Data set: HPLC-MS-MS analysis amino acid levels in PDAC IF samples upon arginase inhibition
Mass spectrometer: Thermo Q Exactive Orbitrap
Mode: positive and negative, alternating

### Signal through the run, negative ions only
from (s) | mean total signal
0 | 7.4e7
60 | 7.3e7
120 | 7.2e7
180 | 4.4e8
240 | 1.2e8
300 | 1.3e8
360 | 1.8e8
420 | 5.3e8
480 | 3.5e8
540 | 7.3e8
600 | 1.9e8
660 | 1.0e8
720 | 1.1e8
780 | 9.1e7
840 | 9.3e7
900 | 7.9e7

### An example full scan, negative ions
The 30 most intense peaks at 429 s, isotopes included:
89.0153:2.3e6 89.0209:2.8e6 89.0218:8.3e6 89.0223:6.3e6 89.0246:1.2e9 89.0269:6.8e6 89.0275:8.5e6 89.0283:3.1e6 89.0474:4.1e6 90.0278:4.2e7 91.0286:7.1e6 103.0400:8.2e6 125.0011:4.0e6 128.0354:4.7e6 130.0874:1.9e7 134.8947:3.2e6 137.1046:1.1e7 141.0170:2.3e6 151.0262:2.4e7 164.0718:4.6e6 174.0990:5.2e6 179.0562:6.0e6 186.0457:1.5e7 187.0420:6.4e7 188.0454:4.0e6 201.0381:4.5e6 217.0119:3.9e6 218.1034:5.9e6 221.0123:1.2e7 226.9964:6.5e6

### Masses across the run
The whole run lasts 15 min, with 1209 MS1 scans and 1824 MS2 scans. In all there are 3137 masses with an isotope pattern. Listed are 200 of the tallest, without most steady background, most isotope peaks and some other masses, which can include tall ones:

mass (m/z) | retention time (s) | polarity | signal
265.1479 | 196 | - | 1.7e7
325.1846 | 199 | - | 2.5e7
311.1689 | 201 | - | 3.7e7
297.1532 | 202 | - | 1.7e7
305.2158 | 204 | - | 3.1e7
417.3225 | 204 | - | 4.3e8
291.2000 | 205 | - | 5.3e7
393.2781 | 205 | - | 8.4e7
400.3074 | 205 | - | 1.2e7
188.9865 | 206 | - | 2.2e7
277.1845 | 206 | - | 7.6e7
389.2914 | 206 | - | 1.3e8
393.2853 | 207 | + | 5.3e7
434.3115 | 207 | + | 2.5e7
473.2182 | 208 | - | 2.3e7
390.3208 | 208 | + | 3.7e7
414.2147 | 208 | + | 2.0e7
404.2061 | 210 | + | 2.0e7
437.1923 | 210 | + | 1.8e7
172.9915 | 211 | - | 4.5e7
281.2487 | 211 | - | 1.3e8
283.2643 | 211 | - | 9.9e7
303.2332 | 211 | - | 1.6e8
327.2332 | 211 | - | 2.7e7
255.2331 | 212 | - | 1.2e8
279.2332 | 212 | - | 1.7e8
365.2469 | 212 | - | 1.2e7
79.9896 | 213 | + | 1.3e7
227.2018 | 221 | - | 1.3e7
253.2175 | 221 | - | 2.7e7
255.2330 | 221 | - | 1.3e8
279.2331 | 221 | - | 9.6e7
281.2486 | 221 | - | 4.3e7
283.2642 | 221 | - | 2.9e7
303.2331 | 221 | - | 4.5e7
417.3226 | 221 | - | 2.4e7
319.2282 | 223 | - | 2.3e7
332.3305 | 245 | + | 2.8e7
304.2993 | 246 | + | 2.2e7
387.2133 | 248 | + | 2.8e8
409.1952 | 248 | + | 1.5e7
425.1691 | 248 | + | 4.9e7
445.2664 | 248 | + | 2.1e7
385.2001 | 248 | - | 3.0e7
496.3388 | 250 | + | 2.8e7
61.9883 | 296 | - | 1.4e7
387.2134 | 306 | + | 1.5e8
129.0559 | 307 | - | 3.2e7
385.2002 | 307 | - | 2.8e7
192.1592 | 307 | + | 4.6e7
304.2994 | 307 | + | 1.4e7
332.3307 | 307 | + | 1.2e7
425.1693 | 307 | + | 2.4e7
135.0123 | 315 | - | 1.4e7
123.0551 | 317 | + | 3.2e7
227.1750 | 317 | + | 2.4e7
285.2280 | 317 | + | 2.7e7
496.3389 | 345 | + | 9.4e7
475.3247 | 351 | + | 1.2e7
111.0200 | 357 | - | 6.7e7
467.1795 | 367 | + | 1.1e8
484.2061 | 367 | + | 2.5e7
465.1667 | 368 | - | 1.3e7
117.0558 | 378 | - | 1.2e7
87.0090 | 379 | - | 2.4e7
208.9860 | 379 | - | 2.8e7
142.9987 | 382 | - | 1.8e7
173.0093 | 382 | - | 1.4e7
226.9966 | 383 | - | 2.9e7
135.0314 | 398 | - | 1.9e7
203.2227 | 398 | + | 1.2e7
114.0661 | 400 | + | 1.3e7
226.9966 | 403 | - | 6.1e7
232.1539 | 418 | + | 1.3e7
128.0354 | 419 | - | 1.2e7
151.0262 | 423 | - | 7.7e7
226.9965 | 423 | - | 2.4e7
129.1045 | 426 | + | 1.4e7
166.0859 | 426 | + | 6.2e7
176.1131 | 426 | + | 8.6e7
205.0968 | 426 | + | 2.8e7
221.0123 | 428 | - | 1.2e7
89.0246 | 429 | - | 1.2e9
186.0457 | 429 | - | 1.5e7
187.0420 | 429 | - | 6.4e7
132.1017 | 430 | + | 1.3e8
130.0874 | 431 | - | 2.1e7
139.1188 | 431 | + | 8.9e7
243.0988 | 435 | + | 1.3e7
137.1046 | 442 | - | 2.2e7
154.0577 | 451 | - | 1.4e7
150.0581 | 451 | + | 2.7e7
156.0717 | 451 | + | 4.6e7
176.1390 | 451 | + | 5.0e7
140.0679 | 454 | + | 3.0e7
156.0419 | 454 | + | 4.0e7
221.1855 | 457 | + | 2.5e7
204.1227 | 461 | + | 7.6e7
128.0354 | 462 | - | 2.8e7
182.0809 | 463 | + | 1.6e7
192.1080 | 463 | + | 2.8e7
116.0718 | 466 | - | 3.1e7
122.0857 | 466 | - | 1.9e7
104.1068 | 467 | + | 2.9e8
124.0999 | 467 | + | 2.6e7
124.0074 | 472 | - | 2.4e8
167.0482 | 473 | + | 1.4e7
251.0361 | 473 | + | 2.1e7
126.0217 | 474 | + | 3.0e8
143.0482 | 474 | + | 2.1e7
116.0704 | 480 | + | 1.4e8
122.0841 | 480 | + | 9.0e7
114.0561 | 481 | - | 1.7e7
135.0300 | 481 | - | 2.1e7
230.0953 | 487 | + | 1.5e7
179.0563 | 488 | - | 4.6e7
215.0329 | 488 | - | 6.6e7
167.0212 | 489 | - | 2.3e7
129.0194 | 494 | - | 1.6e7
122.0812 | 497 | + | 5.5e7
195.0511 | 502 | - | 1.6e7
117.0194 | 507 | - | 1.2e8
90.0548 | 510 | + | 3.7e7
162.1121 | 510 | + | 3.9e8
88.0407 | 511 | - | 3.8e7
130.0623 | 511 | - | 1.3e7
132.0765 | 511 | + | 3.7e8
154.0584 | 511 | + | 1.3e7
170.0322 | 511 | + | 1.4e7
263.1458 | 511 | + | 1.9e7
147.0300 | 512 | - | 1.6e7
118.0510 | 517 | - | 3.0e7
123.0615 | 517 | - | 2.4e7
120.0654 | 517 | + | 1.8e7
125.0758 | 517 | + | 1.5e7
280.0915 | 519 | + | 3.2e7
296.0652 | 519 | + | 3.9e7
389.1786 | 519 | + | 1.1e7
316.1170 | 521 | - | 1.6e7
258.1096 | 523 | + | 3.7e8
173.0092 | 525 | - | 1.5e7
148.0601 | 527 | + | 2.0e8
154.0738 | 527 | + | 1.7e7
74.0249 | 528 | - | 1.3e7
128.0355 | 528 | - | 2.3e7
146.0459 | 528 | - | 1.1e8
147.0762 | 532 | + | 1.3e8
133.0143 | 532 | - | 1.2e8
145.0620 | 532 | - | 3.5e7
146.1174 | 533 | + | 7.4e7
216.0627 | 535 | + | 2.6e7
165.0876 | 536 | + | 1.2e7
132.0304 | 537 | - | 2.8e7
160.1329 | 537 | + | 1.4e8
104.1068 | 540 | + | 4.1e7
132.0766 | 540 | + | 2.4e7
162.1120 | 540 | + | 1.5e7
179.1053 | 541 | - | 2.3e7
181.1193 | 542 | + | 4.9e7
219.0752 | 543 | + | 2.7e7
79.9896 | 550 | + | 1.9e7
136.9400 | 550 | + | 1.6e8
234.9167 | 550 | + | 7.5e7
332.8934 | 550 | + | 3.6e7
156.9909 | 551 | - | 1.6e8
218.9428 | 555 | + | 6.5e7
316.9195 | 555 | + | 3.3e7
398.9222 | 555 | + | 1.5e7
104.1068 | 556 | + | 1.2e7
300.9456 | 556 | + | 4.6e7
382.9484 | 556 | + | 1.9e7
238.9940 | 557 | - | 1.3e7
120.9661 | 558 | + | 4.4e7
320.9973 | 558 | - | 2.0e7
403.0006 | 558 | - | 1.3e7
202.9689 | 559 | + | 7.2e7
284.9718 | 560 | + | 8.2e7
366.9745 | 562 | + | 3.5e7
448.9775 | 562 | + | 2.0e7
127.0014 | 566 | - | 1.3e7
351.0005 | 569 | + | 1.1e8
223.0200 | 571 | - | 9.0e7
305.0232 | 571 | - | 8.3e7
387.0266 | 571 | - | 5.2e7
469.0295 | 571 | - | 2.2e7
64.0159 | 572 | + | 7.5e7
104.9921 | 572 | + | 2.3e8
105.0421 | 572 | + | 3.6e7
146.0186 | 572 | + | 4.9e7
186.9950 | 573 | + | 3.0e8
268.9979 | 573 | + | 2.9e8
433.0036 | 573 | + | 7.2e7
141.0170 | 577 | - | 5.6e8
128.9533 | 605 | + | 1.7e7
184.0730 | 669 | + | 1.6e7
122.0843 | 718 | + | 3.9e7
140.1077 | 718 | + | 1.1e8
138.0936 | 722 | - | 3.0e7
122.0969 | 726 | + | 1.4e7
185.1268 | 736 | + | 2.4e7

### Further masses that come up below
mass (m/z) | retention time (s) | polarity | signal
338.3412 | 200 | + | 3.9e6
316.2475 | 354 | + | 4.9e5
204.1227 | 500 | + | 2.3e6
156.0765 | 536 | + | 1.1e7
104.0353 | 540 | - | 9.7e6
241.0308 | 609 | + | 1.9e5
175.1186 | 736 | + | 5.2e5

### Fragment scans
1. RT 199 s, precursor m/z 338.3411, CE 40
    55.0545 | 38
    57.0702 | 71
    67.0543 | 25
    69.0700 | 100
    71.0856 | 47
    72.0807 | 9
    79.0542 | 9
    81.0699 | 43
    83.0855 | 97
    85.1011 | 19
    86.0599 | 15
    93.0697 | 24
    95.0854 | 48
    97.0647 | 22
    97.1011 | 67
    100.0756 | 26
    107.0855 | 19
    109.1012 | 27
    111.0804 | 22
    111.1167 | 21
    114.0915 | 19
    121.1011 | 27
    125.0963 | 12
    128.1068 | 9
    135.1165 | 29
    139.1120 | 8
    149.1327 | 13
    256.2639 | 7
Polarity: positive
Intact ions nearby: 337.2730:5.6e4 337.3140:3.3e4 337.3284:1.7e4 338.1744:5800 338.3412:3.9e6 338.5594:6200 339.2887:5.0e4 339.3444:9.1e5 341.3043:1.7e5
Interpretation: C22H43NO, seen as [M+H]+: FA 22:1 amide. Class: fatty acid amide.
Peak formulas, by exact mass: 149.1327 C11H17+; 139.1120 C9H15O+; 135.1165 C10H15+; 128.1068 C7H14NO+; 125.0963 C8H13O+; 121.1011 C9H13+; 114.0915 C6H12NO+; 111.1167 C8H15+; 111.0804 C7H11O+; 109.1012 C8H13+; 107.0855 C8H11+; 100.0756 C5H10NO+; 97.1011 C7H13+; 97.0647 C6H9O+; 95.0854 C7H11+; 93.0697 C7H9+; 86.0599 C4H8NO+; 85.1011 C6H13+; 83.0855 C6H11+; 81.0699 C6H9+; 71.0856 C5H11+; 69.0700 C5H9+; 67.0543 C5H7+; 57.0702 C4H9+; 55.0545 C4H7+

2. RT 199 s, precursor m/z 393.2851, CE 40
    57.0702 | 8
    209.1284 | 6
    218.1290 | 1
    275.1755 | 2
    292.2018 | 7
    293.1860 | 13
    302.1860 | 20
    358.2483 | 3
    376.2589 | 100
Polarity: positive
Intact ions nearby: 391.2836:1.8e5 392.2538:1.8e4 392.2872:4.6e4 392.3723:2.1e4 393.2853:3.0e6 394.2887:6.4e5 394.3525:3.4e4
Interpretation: [M+NH4]+ of C21H33N3O3; best candidate, uncertain: CC(C)(C)C(=O)Nc1cc(NC(=O)C(C)(C)C)cc(NC(=O)C(C)(C)C)c1. Likely class: Benzene and substituted derivatives.
Candidates for C21H33N3O3 [M+NH4]+, with the chance of each: CC(C)(C)C(=O)Nc1cc(NC(=O)C(C)(C)C)cc(NC(=O)C(C)(C)C)c1 (0.65); N-[3,5-bis(2-methylbutanoylamino)phenyl]-2-methylbutanamide, CCC(C)C(=O)Nc1cc(NC(=O)C(C)CC)cc(NC(=O)C(C)CC)c1 (0.05); something else (0.30)
Peak formulas, by exact mass: 376.2589 C21H34N3O3+ (NH3 lost); 293.1860 C16H25N2O3+; 292.2018 C16H26N3O2+; 209.1284 C11H17N2O2+; 57.0702 C4H9+

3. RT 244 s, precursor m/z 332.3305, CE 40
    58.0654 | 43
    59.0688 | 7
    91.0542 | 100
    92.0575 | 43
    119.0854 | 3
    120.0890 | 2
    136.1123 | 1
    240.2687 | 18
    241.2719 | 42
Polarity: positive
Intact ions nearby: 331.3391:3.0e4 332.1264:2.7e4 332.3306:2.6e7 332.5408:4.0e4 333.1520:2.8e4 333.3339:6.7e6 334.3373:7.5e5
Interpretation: [M]+ of C23H42N: Benzyl-dimethyl-tetradecylammonium, CCCCCCCCCCCCCC[N+](C)(C)Cc1ccccc1, or an isomer much like it. Likely class: Benzene and substituted derivatives.
Peak formulas, by exact mass: 240.2687 C16H34N+ (C7H8 lost); 91.0542 C7H7+; 58.0654 C3H8N+

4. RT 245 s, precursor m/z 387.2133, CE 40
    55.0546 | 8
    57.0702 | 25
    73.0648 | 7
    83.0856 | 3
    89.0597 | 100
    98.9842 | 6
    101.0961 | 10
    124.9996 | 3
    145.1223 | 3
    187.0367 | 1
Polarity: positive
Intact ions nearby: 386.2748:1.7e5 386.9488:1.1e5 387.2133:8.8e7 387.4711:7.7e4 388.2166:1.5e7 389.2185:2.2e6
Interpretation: [M+H]+ of C16H35O8P; best candidate, uncertain: bis[2-(2-butoxyethoxy)ethyl] hydrogen phosphate, CCCCOCCOCCOP(=O)(O)OCCOCCOCCCC. Likely class: Organic phosphoric acids and derivatives.
Candidates for C16H35O8P [M+H]+, with the chance of each: bis[2-(2-butoxyethoxy)ethyl] hydrogen phosphate, CCCCOCCOCCOP(=O)(O)OCCOCCOCCCC (0.70); something else (0.30)
Peak formulas, by exact mass: 101.0961 C6H13O+; 98.9842 H4O4P+; 89.0597 C4H9O2+; 73.0648 C4H9O+; 57.0702 C4H9+; 55.0546 C4H7+

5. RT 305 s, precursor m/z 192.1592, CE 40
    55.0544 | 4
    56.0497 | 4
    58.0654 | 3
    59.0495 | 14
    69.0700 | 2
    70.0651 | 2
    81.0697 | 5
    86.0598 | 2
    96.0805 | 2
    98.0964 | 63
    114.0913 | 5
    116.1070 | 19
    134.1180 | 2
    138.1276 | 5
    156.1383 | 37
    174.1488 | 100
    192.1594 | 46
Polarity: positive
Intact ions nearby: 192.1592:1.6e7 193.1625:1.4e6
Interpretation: [M+H]+ of Triisopropanolamine (C9H21NO3); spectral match. CC(O)CN(CC(C)O)CC(C)O.
Peak formulas, by exact mass: 192.1594 C9H22NO3+ (precursor); 174.1488 C9H20NO2+ (H2O lost); 156.1383 C9H18NO+ (2 H2O lost); 138.1276 C9H16N+ (3 H2O lost); 116.1070 C6H14NO+ (C3H8O2 lost); 114.0913 C6H12NO+; 98.0964 C6H12N+; 96.0805 C6H10N+; 81.0697 C6H9+; 59.0495 C3H7O+

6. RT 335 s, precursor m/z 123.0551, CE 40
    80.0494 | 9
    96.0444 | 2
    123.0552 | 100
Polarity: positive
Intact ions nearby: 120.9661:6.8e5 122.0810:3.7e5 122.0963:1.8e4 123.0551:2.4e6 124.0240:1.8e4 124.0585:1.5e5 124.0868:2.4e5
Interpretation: Nicotinamide, NC(=O)c1cccnc1; C6H6N2O, [M+H]+. No standard was run. Likely class: Pyridines and derivatives.
Candidates for C6H6N2O [M+H]+, with the chance of each: Nicotinamide, NC(=O)c1cccnc1 (0.93); Isonicotinamide, NC(=O)c1ccncc1 (0.04); something else (0.03)
Peak formulas, by exact mass: 123.0552 C6H7N2O+ (precursor); 96.0444 C5H6NO+ (HCN lost); 80.0494 C5H6N+ (HNCO lost)

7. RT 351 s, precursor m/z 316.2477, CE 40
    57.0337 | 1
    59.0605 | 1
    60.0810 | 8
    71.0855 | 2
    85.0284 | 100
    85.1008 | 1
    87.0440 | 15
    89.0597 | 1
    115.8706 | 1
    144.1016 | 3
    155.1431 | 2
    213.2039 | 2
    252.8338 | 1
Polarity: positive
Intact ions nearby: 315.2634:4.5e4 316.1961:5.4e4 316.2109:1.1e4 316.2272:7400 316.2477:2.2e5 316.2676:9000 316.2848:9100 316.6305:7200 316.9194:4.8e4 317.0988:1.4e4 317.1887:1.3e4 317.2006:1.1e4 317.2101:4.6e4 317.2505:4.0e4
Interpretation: [M+H]+ of CAR 10:0, C17H33NO4; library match, given at the level the spectrum supports. Class: acylcarnitine.
Peak formulas, by exact mass: 144.1016 C7H14NO2+; 85.1008 C6H13+; 85.0284 C4H5O2+; 71.0855 C5H11+; 60.0810 C3H10N+; 57.0337 C3H5O+

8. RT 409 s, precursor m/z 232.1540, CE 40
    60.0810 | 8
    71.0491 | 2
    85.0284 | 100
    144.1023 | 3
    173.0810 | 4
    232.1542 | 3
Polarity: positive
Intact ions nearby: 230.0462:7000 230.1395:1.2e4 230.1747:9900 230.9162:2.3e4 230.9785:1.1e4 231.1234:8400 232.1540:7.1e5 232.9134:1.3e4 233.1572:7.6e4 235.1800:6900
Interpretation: Lipid CAR 4:0 (C11H22NO4, [M]+), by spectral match. Compound class: acylcarnitine.
Peak formulas, by exact mass: 232.1542 C11H22NO4+ (precursor); 173.0810 C8H13O4+ (C3H9N lost); 144.1023 C7H14NO2+ (C4H8O2 lost); 85.0284 C4H5O2+; 71.0491 C4H7O+; 60.0810 C3H10N+

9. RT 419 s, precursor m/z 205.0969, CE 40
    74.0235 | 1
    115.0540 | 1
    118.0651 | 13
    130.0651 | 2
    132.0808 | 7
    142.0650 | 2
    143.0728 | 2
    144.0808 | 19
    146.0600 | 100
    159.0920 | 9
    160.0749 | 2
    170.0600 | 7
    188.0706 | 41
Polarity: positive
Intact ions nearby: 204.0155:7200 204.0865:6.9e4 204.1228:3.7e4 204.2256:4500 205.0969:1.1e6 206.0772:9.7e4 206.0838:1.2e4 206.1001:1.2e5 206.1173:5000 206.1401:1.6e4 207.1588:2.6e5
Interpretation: [M+H]+, C11H12N2O2, NC(Cc1c[nH]c2ccccc12)C(=O)O, Tryptophan [level 2]. Class: Organoheterocyclic compounds / Indoles and derivatives.
Peak formulas, by exact mass: 188.0706 C11H10NO2+ (NH3 lost); 170.0600 C11H8NO+ (H2O + NH3 lost); 160.0749 C10H10NO+ (CH3NO lost); 159.0920 C10H11N2+ tryptophan immonium; 146.0600 C9H8NO+ (C2H5NO lost); 144.0808 C10H10N+ (CH3NO2 lost); 142.0650 C10H8N+ (CH5NO2 lost); 132.0808 C9H10N+ (C2H3NO2 lost); 130.0651 C9H8N+ indolylmethyl (quinolinium); 118.0651 C8H8N+ (C3H5NO2 lost); 115.0540 C9H7+ (C2H6N2O2 lost); 74.0235 C2H4NO2+

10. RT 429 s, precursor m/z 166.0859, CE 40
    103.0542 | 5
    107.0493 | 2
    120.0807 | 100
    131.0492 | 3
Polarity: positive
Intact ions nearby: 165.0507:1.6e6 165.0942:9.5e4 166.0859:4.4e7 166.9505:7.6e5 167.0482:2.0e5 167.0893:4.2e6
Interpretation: Phenylalanine, NC(Cc1ccccc1)C(=O)O; C9H11NO2, [M+H]+. No standard was run. Likely class: Carboxylic acids and derivatives.
Candidates for C9H11NO2 [M+H]+, with the chance of each: Phenylalanine, NC(Cc1ccccc1)C(=O)O (0.94); something else (0.06)
Peak formulas, by exact mass: 120.0807 C8H10N+ phenylalanine immonium; 103.0542 C8H7+ (CH5NO2 lost)

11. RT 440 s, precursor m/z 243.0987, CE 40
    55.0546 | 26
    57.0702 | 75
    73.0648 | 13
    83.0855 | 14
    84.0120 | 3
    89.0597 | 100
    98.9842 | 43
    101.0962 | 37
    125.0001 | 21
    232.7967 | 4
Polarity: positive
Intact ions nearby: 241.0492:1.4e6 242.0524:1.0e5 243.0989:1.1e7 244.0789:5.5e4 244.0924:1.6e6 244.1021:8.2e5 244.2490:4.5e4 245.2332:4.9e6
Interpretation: [M+H]+ of C8H19O6P; best candidate, uncertain: 2-(2-butoxyethoxy)ethyl dihydrogen phosphate, CCCCOCCOCCOP(=O)(O)O. Likely class: Organic phosphoric acids and derivatives.
Candidates for C8H19O6P [M+H]+, with the chance of each: 2-(2-butoxyethoxy)ethyl dihydrogen phosphate, CCCCOCCOCCOP(=O)(O)O (0.66); something else (0.34)
Peak formulas, by exact mass: 125.0001 C2H6O4P+; 101.0962 C6H13O+; 98.9842 H4O4P+; 89.0597 C4H9O2+; 83.0855 C6H11+; 73.0648 C4H9O+; 57.0702 C4H9+; 55.0546 C4H7+

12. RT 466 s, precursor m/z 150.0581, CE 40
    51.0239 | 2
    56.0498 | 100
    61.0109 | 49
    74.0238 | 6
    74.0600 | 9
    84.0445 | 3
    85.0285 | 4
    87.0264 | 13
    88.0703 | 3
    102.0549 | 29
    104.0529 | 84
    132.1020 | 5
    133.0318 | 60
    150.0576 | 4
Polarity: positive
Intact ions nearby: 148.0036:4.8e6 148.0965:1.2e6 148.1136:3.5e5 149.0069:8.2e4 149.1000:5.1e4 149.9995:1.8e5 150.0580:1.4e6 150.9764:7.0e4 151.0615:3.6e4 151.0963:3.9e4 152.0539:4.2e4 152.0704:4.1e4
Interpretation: Neutral formula C5H11NO2S ([M+H]+); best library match Methionine, SMILES CSCCC(N)C(=O)O. Belongs to Organic acids and derivatives / Carboxylic acids and derivatives.
Peak formulas, by exact mass: 150.0576 C5H12NO2S+ (precursor); 133.0318 C5H9O2S+ (NH3 lost); 104.0529 C4H10NS+ (CH2O2 lost); 102.0549 C4H8NO2+ (CH4S lost); 87.0264 C4H7S+ (CH5NO2 lost); 85.0285 C4H5O2+; 84.0445 C4H6NO+; 74.0600 C3H8NO+ (C2H4OS lost); 74.0238 C2H4NO2+ (C3H8S lost); 61.0109 C2H5S+ (C3H7NO2 lost); 56.0498 C3H6N+ (C2H6O2S lost)

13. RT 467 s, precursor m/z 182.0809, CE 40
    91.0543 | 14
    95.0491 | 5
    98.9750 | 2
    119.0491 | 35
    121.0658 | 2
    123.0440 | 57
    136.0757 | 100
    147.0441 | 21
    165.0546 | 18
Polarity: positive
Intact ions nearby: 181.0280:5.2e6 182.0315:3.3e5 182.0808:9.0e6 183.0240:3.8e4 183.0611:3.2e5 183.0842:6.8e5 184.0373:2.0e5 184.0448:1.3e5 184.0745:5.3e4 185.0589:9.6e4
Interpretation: Putatively Tyrosine (C9H11NO3, [M+H]+): c1cc(CC(N)C(=O)O)ccc1O. Belongs to Carboxylic acids and derivatives.
Peak formulas, by exact mass: 165.0546 C9H9O3+ (NH3 lost); 147.0441 C9H7O2+ (H2O + NH3 lost); 136.0757 C8H10NO+ (CH2O2 lost); 123.0440 C7H7O2+ (C2H5NO lost); 119.0491 C8H7O+ (CH5NO2 lost); 95.0491 C6H7O+ (C3H5NO2 lost); 91.0543 C7H7+ (C2H5NO3 lost)

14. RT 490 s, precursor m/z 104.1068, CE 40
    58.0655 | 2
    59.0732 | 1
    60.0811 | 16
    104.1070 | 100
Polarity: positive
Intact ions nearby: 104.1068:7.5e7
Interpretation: Choline, C[N+](C)(C)CCO; C5H14NO, [M]+. No standard was run. Likely class: Organonitrogen compounds.
Candidates for C5H14NO [M]+, with the chance of each: Choline, C[N+](C)(C)CCO (0.93); something else (0.07)
Peak formulas, by exact mass: 104.1070 C5H14NO+ (precursor); 60.0811 C3H10N+ protonated trimethylamine; 58.0655 C3H8N+ dimethyliminium

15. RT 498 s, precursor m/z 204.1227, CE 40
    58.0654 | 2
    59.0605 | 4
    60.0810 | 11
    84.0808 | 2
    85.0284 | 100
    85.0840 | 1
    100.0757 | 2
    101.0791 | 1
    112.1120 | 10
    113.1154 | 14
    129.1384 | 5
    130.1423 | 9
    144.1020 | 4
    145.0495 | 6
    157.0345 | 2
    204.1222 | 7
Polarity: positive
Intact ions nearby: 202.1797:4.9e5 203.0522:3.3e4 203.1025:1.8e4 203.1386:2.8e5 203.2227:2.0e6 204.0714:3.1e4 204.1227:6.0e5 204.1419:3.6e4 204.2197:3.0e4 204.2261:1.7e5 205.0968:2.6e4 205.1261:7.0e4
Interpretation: Tentatively Acetylcarnitine, CC(=O)OC(CC(=O)O)C[N+](C)(C)C or a related isomer (C9H18NO4, [M]+).
Peak formulas, by exact mass: 204.1222 C9H18NO4+ (precursor); 145.0495 C6H9O4+ (C3H9N lost); 112.1120 C7H14N+ (C2H4O4 lost); 85.0284 C4H5O2+; 60.0810 C3H10N+

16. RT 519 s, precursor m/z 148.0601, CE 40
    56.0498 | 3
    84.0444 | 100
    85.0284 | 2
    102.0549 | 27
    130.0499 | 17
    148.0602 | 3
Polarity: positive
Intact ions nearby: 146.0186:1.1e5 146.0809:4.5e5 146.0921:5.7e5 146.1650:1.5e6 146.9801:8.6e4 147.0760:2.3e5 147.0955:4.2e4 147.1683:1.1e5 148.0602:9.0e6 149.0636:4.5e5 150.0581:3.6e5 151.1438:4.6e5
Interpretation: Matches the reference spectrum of glutamic acid. Formula C5H9NO4, ion [M+H]+, structure NC(CCC(=O)O)C(=O)O. Class: Organic acids and derivatives / Carboxylic acids and derivatives.
Peak formulas, by exact mass: 148.0602 C5H10NO4+ (precursor); 130.0499 C5H8NO3+ (H2O lost); 102.0549 C4H8NO2+ (CH2O2 lost); 85.0284 C4H5O2+ (CH5NO2 lost); 84.0444 C4H6NO+ (CH2O2 + H2O lost); 56.0498 C3H6N+ (C2H4O4 lost)

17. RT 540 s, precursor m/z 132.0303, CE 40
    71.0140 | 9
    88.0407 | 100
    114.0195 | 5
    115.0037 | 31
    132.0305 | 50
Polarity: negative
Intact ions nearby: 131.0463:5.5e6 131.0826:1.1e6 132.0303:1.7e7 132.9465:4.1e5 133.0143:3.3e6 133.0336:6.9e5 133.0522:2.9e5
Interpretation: Aspartic acid, NC(CC(=O)O)C(=O)O; C4H7NO4, [M-H]-. No standard was run. Likely class: Carboxylic acids and derivatives.
Candidates for C4H7NO4 [M-H]-, with the chance of each: Aspartic acid, NC(CC(=O)O)C(=O)O (0.97); something else (0.03)
Peak formulas, by exact mass: 132.0305 C4H6NO4- (precursor); 115.0037 C4H3O4- (NH3 lost); 114.0195 C4H4NO3- (H2O lost); 88.0407 C3H6NO2- (CO2 lost); 71.0140 C3H3O2- (CH3NO2 lost)

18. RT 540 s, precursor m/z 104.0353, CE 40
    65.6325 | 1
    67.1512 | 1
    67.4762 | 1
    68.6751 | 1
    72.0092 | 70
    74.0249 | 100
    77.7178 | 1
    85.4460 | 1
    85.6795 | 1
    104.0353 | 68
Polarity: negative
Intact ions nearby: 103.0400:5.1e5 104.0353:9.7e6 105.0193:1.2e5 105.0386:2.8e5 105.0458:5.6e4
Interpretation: [M-H]- of C3H7NO3, probably SERINE, NC(CO)C(=O)O. Likely class: Carboxylic acids and derivatives.
Candidates for C3H7NO3 [M-H]-, with the chance of each: SERINE, NC(CO)C(=O)O (0.89); something else (0.11)
Peak formulas, by exact mass: 104.0353 C3H6NO3- (precursor); 74.0249 C2H4NO2- glycinate; 72.0092 C2H2NO2- (CH4O lost)

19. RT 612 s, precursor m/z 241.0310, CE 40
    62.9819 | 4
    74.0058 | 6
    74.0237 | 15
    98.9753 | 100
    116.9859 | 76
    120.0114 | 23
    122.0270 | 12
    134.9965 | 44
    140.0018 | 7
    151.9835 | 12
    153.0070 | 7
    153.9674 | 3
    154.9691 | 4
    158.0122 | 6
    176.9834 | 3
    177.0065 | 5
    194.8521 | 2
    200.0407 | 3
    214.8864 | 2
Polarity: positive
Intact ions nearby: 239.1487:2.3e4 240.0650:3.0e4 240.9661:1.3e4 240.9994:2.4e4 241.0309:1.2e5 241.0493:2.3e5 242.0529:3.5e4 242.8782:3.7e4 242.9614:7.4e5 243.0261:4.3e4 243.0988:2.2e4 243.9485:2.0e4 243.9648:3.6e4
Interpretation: Cystine, NC(CSSCC(N)C(=O)O)C(=O)O; C6H12N2O4S2, [M+H]+. No standard was run. Likely class: Carboxylic acids and derivatives. This scan alone may not settle the call. The spectrum may be mixed.
Candidates for C6H12N2O4S2 [M+H]+, with the chance of each: Cystine, NC(CSSCC(N)C(=O)O)C(=O)O (0.90); something else (0.10)
Peak formulas, by exact mass: 151.9835 C3H6NO2S2+ (C3H7NO2 lost); 140.0018 C2H6NO4S+; 122.0270 C3H8NO2S+; 120.0114 C3H6NO2S+; 98.9753 H3O4S+; 74.0237 C2H4NO2+; 74.0058 C2H4NS+

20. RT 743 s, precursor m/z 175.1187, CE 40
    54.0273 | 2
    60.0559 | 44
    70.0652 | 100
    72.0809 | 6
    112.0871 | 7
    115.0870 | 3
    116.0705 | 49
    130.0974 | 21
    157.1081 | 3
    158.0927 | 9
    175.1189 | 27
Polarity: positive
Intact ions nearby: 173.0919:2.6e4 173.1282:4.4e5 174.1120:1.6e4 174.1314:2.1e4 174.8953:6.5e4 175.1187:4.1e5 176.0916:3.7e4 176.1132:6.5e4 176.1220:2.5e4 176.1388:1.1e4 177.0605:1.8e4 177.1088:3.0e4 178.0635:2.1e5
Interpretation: C6H14N4O2, seen as [M+H]+. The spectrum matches Arginine, N=C(N)NCCCC(N)C(=O)O (MSI level 2). Belongs to Organic acids and derivatives / Carboxylic acids and derivatives.
Peak formulas, by exact mass: 175.1189 C6H15N4O2+ (precursor); 158.0927 C6H12N3O2+ (NH3 lost); 130.0974 C5H12N3O+ (CH3NO lost); 116.0705 C5H10NO2+ (CH5N3 lost); 115.0870 C5H11N2O+ (CH4N2O lost); 112.0871 C5H10N3+ (CH5NO2 lost); 72.0809 C4H10N+; 70.0652 C4H8N+

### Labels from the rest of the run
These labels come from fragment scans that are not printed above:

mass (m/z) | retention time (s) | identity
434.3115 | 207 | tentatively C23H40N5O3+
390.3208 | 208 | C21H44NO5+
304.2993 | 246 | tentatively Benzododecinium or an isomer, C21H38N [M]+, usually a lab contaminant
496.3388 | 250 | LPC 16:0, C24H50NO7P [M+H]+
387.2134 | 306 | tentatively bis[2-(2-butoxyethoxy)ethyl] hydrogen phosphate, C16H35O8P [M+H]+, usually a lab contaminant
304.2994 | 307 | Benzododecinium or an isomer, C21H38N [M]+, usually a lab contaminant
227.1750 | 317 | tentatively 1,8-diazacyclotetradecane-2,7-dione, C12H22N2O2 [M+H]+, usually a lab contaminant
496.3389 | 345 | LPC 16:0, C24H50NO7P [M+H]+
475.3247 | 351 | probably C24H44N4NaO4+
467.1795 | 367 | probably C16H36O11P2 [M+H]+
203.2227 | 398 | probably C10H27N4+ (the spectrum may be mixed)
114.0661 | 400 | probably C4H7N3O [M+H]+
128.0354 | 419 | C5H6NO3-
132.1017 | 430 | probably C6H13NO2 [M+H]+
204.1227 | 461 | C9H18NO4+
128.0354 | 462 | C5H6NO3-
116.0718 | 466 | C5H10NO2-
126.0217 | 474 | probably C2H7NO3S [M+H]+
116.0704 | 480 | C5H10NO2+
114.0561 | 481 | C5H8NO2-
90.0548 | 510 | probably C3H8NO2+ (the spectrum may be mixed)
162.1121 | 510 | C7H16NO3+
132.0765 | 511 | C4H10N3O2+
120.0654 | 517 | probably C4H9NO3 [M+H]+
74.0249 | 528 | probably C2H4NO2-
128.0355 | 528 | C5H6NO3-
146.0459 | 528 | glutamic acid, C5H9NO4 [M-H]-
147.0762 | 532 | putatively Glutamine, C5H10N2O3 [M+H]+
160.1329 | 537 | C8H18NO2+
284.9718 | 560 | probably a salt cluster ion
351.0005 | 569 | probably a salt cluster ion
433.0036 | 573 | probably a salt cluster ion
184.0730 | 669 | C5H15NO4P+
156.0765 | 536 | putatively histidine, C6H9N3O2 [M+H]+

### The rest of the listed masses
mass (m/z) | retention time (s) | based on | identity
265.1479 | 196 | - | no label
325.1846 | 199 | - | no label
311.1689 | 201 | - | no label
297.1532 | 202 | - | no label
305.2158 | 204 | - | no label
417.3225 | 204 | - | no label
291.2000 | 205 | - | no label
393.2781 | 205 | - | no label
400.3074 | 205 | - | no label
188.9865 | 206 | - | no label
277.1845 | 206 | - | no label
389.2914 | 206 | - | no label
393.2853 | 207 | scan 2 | tentatively CC(C)(C)C(=O)Nc1cc(NC(=O)C(C)(C)C)cc(NC(=O)C(C)(C)C)c1, C21H33N3O3 [M+NH4]+, usually a lab contaminant
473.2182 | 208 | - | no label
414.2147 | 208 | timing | probably [M+K]+ of the molecule that gives 393.2853 (C21H33N3O3), usually a lab contaminant
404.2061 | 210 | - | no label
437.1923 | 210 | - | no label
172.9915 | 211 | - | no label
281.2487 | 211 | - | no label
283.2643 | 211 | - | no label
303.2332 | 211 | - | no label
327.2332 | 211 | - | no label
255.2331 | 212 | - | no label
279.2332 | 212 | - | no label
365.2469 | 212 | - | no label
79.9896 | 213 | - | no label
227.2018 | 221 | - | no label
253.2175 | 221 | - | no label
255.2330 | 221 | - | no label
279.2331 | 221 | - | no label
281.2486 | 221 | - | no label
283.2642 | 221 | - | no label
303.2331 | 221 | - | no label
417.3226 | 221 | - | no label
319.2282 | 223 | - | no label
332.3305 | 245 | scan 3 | Benzyl-dimethyl-tetradecylammonium or an isomer, C23H42N [M]+, usually a lab contaminant
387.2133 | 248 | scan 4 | tentatively bis[2-(2-butoxyethoxy)ethyl] hydrogen phosphate, C16H35O8P [M+H]+, usually a lab contaminant
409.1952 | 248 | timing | probably [M+Na]+ of the molecule that gives 387.2133 (C16H35O8P), usually a lab contaminant
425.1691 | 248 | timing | probably [M+K]+ of the molecule that gives 387.2133 (C16H35O8P), usually a lab contaminant
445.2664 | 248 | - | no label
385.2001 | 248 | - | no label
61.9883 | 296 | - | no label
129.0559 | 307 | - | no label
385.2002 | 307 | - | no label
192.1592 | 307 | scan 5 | putatively Triisopropanolamine, C9H21NO3 [M+H]+, usually a lab contaminant
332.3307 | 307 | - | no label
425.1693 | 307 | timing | probably [M+K]+ of the molecule that gives 387.2134 (C16H35O8P), usually a lab contaminant
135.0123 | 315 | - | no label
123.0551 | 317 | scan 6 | Nicotinamide, C6H6N2O [M+H]+
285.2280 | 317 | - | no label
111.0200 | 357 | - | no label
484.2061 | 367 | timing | probably [M+NH4]+ of the molecule that gives 467.1795 (C16H36O11P2)
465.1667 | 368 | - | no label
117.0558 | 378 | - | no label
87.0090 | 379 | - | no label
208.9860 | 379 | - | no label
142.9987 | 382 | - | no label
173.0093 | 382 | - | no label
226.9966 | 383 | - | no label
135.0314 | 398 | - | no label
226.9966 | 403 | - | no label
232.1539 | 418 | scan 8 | putatively CAR 4:0, C11H22NO4 [M]+
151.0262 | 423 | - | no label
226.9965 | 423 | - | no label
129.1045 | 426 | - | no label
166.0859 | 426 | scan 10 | Phenylalanine, C9H11NO2 [M+H]+
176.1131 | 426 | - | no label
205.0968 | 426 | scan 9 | putatively Tryptophan, C11H12N2O2 [M+H]+
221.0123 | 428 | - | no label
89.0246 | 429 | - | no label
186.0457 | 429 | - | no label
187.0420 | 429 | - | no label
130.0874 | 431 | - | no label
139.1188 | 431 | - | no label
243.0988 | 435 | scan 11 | tentatively 2-(2-butoxyethoxy)ethyl dihydrogen phosphate, C8H19O6P [M+H]+, usually a lab contaminant
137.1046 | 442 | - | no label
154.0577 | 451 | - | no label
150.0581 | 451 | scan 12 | putatively Methionine, C5H11NO2S [M+H]+
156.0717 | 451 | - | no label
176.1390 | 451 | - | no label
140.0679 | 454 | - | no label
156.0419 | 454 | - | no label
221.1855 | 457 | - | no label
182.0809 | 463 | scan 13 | putatively Tyrosine, C9H11NO3 [M+H]+
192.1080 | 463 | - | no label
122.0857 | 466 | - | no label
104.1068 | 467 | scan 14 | Choline, C5H14NO [M]+
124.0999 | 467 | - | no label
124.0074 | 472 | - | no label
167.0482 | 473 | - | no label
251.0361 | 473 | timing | probably [2M+H]+ of the molecule that gives 126.0217 (C2H7NO3S)
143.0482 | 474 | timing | probably [M+NH4]+ of the molecule that gives 126.0217 (C2H7NO3S)
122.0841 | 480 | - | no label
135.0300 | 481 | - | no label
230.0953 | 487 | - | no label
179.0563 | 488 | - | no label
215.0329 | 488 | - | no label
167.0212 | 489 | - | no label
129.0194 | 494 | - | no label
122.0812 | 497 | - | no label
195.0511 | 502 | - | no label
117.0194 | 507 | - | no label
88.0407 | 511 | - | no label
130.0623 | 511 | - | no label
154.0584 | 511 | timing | probably [M+Na]+ of the molecule that gives 132.0765 (C4H9N3O2)
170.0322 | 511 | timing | probably [M+K]+ of the molecule that gives 132.0765 (C4H9N3O2)
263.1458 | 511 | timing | probably [2M+H]+ of the molecule that gives 132.0765 (C4H9N3O2)
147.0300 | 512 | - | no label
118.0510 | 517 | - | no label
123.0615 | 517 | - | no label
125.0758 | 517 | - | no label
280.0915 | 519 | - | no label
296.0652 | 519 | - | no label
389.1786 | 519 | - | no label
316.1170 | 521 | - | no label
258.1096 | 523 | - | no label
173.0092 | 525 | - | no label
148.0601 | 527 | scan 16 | putatively glutamic acid, C5H9NO4 [M+H]+
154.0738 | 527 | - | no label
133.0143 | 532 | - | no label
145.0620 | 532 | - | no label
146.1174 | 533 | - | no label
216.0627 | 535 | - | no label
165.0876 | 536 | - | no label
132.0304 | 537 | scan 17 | Aspartic acid, C4H7NO4 [M-H]-
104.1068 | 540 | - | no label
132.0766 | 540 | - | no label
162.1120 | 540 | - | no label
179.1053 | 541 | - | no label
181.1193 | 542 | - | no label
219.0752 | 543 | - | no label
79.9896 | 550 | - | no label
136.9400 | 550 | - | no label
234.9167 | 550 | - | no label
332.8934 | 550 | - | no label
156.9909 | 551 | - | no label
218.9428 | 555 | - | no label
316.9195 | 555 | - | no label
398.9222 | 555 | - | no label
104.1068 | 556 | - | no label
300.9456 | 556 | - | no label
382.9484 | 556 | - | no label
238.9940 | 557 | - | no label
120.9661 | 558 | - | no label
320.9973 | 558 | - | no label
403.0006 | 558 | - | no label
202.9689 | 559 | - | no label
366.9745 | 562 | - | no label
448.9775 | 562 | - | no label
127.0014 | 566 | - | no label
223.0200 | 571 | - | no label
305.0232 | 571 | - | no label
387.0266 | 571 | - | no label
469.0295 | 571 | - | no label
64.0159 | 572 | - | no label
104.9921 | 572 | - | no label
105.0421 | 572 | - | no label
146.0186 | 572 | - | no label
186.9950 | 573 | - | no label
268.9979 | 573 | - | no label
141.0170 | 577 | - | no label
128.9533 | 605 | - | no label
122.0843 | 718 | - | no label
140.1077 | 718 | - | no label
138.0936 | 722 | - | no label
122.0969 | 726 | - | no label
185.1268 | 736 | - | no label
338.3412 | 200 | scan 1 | putatively FA 22:1 amide, C22H43NO [M+H]+, usually a lab contaminant
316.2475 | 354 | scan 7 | putatively CAR 10:0, C17H33NO4 [M+H]+
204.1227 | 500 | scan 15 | tentatively Acetylcarnitine or an isomer, C9H18NO4 [M]+
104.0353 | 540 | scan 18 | likely SERINE, C3H7NO3 [M-H]-
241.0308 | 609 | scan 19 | likely Cystine, C6H12N2O4S2 [M+H]+ (the spectrum may be mixed)
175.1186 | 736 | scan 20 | putatively Arginine, C6H14N4O2 [M+H]+

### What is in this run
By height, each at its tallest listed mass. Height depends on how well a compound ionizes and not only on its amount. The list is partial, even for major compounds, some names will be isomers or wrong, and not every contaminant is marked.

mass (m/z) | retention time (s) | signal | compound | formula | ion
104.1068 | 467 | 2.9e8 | Choline | C5H14NO | [M]+
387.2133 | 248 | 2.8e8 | tentatively bis[2-(2-butoxyethoxy)ethyl] hydrogen phosphate, usually a lab contaminant | C16H35O8P | [M+H]+
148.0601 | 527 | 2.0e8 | putatively glutamic acid | C5H9NO4 | [M+H]+
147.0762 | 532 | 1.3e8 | putatively Glutamine | C5H10N2O3 | [M+H]+
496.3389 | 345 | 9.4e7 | LPC 16:0 | C24H50NO7P | [M+H]+
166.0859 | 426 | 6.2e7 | Phenylalanine | C9H11NO2 | [M+H]+
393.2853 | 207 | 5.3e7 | tentatively CC(C)(C)C(=O)Nc1cc(NC(=O)C(C)(C)C)cc(NC(=O)C(C)(C)C)c1, usually a lab contaminant | C21H33N3O3 | [M+NH4]+
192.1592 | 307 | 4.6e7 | putatively Triisopropanolamine, usually a lab contaminant | C9H21NO3 | [M+H]+
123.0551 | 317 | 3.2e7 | Nicotinamide | C6H6N2O | [M+H]+
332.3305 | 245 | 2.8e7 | Benzyl-dimethyl-tetradecylammonium or an isomer, usually a lab contaminant | C23H42N | [M]+
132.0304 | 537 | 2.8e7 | Aspartic acid | C4H7NO4 | [M-H]-
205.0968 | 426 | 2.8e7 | putatively Tryptophan | C11H12N2O2 | [M+H]+
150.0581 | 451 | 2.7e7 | putatively Methionine | C5H11NO2S | [M+H]+
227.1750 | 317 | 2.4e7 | tentatively 1,8-diazacyclotetradecane-2,7-dione, usually a lab contaminant | C12H22N2O2 | [M+H]+
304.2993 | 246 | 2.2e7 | tentatively Benzododecinium or an isomer, usually a lab contaminant | C21H38N | [M]+
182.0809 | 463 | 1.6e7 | putatively Tyrosine | C9H11NO3 | [M+H]+
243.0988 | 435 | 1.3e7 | tentatively 2-(2-butoxyethoxy)ethyl dihydrogen phosphate, usually a lab contaminant | C8H19O6P | [M+H]+
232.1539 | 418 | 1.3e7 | putatively CAR 4:0 | C11H22NO4 | [M]+
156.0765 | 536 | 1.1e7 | putatively histidine | C6H9N3O2 | [M+H]+
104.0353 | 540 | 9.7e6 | likely SERINE | C3H7NO3 | [M-H]-
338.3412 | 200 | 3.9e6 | putatively FA 22:1 amide, usually a lab contaminant | C22H43NO | [M+H]+
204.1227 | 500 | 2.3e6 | tentatively Acetylcarnitine or an isomer | C9H18NO4 | [M]+
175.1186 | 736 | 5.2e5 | putatively Arginine | C6H14N4O2 | [M+H]+
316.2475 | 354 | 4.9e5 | putatively CAR 10:0 | C17H33NO4 | [M+H]+
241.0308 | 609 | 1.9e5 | likely Cystine (the spectrum may be mixed) | C6H12N2O4S2 | [M+H]+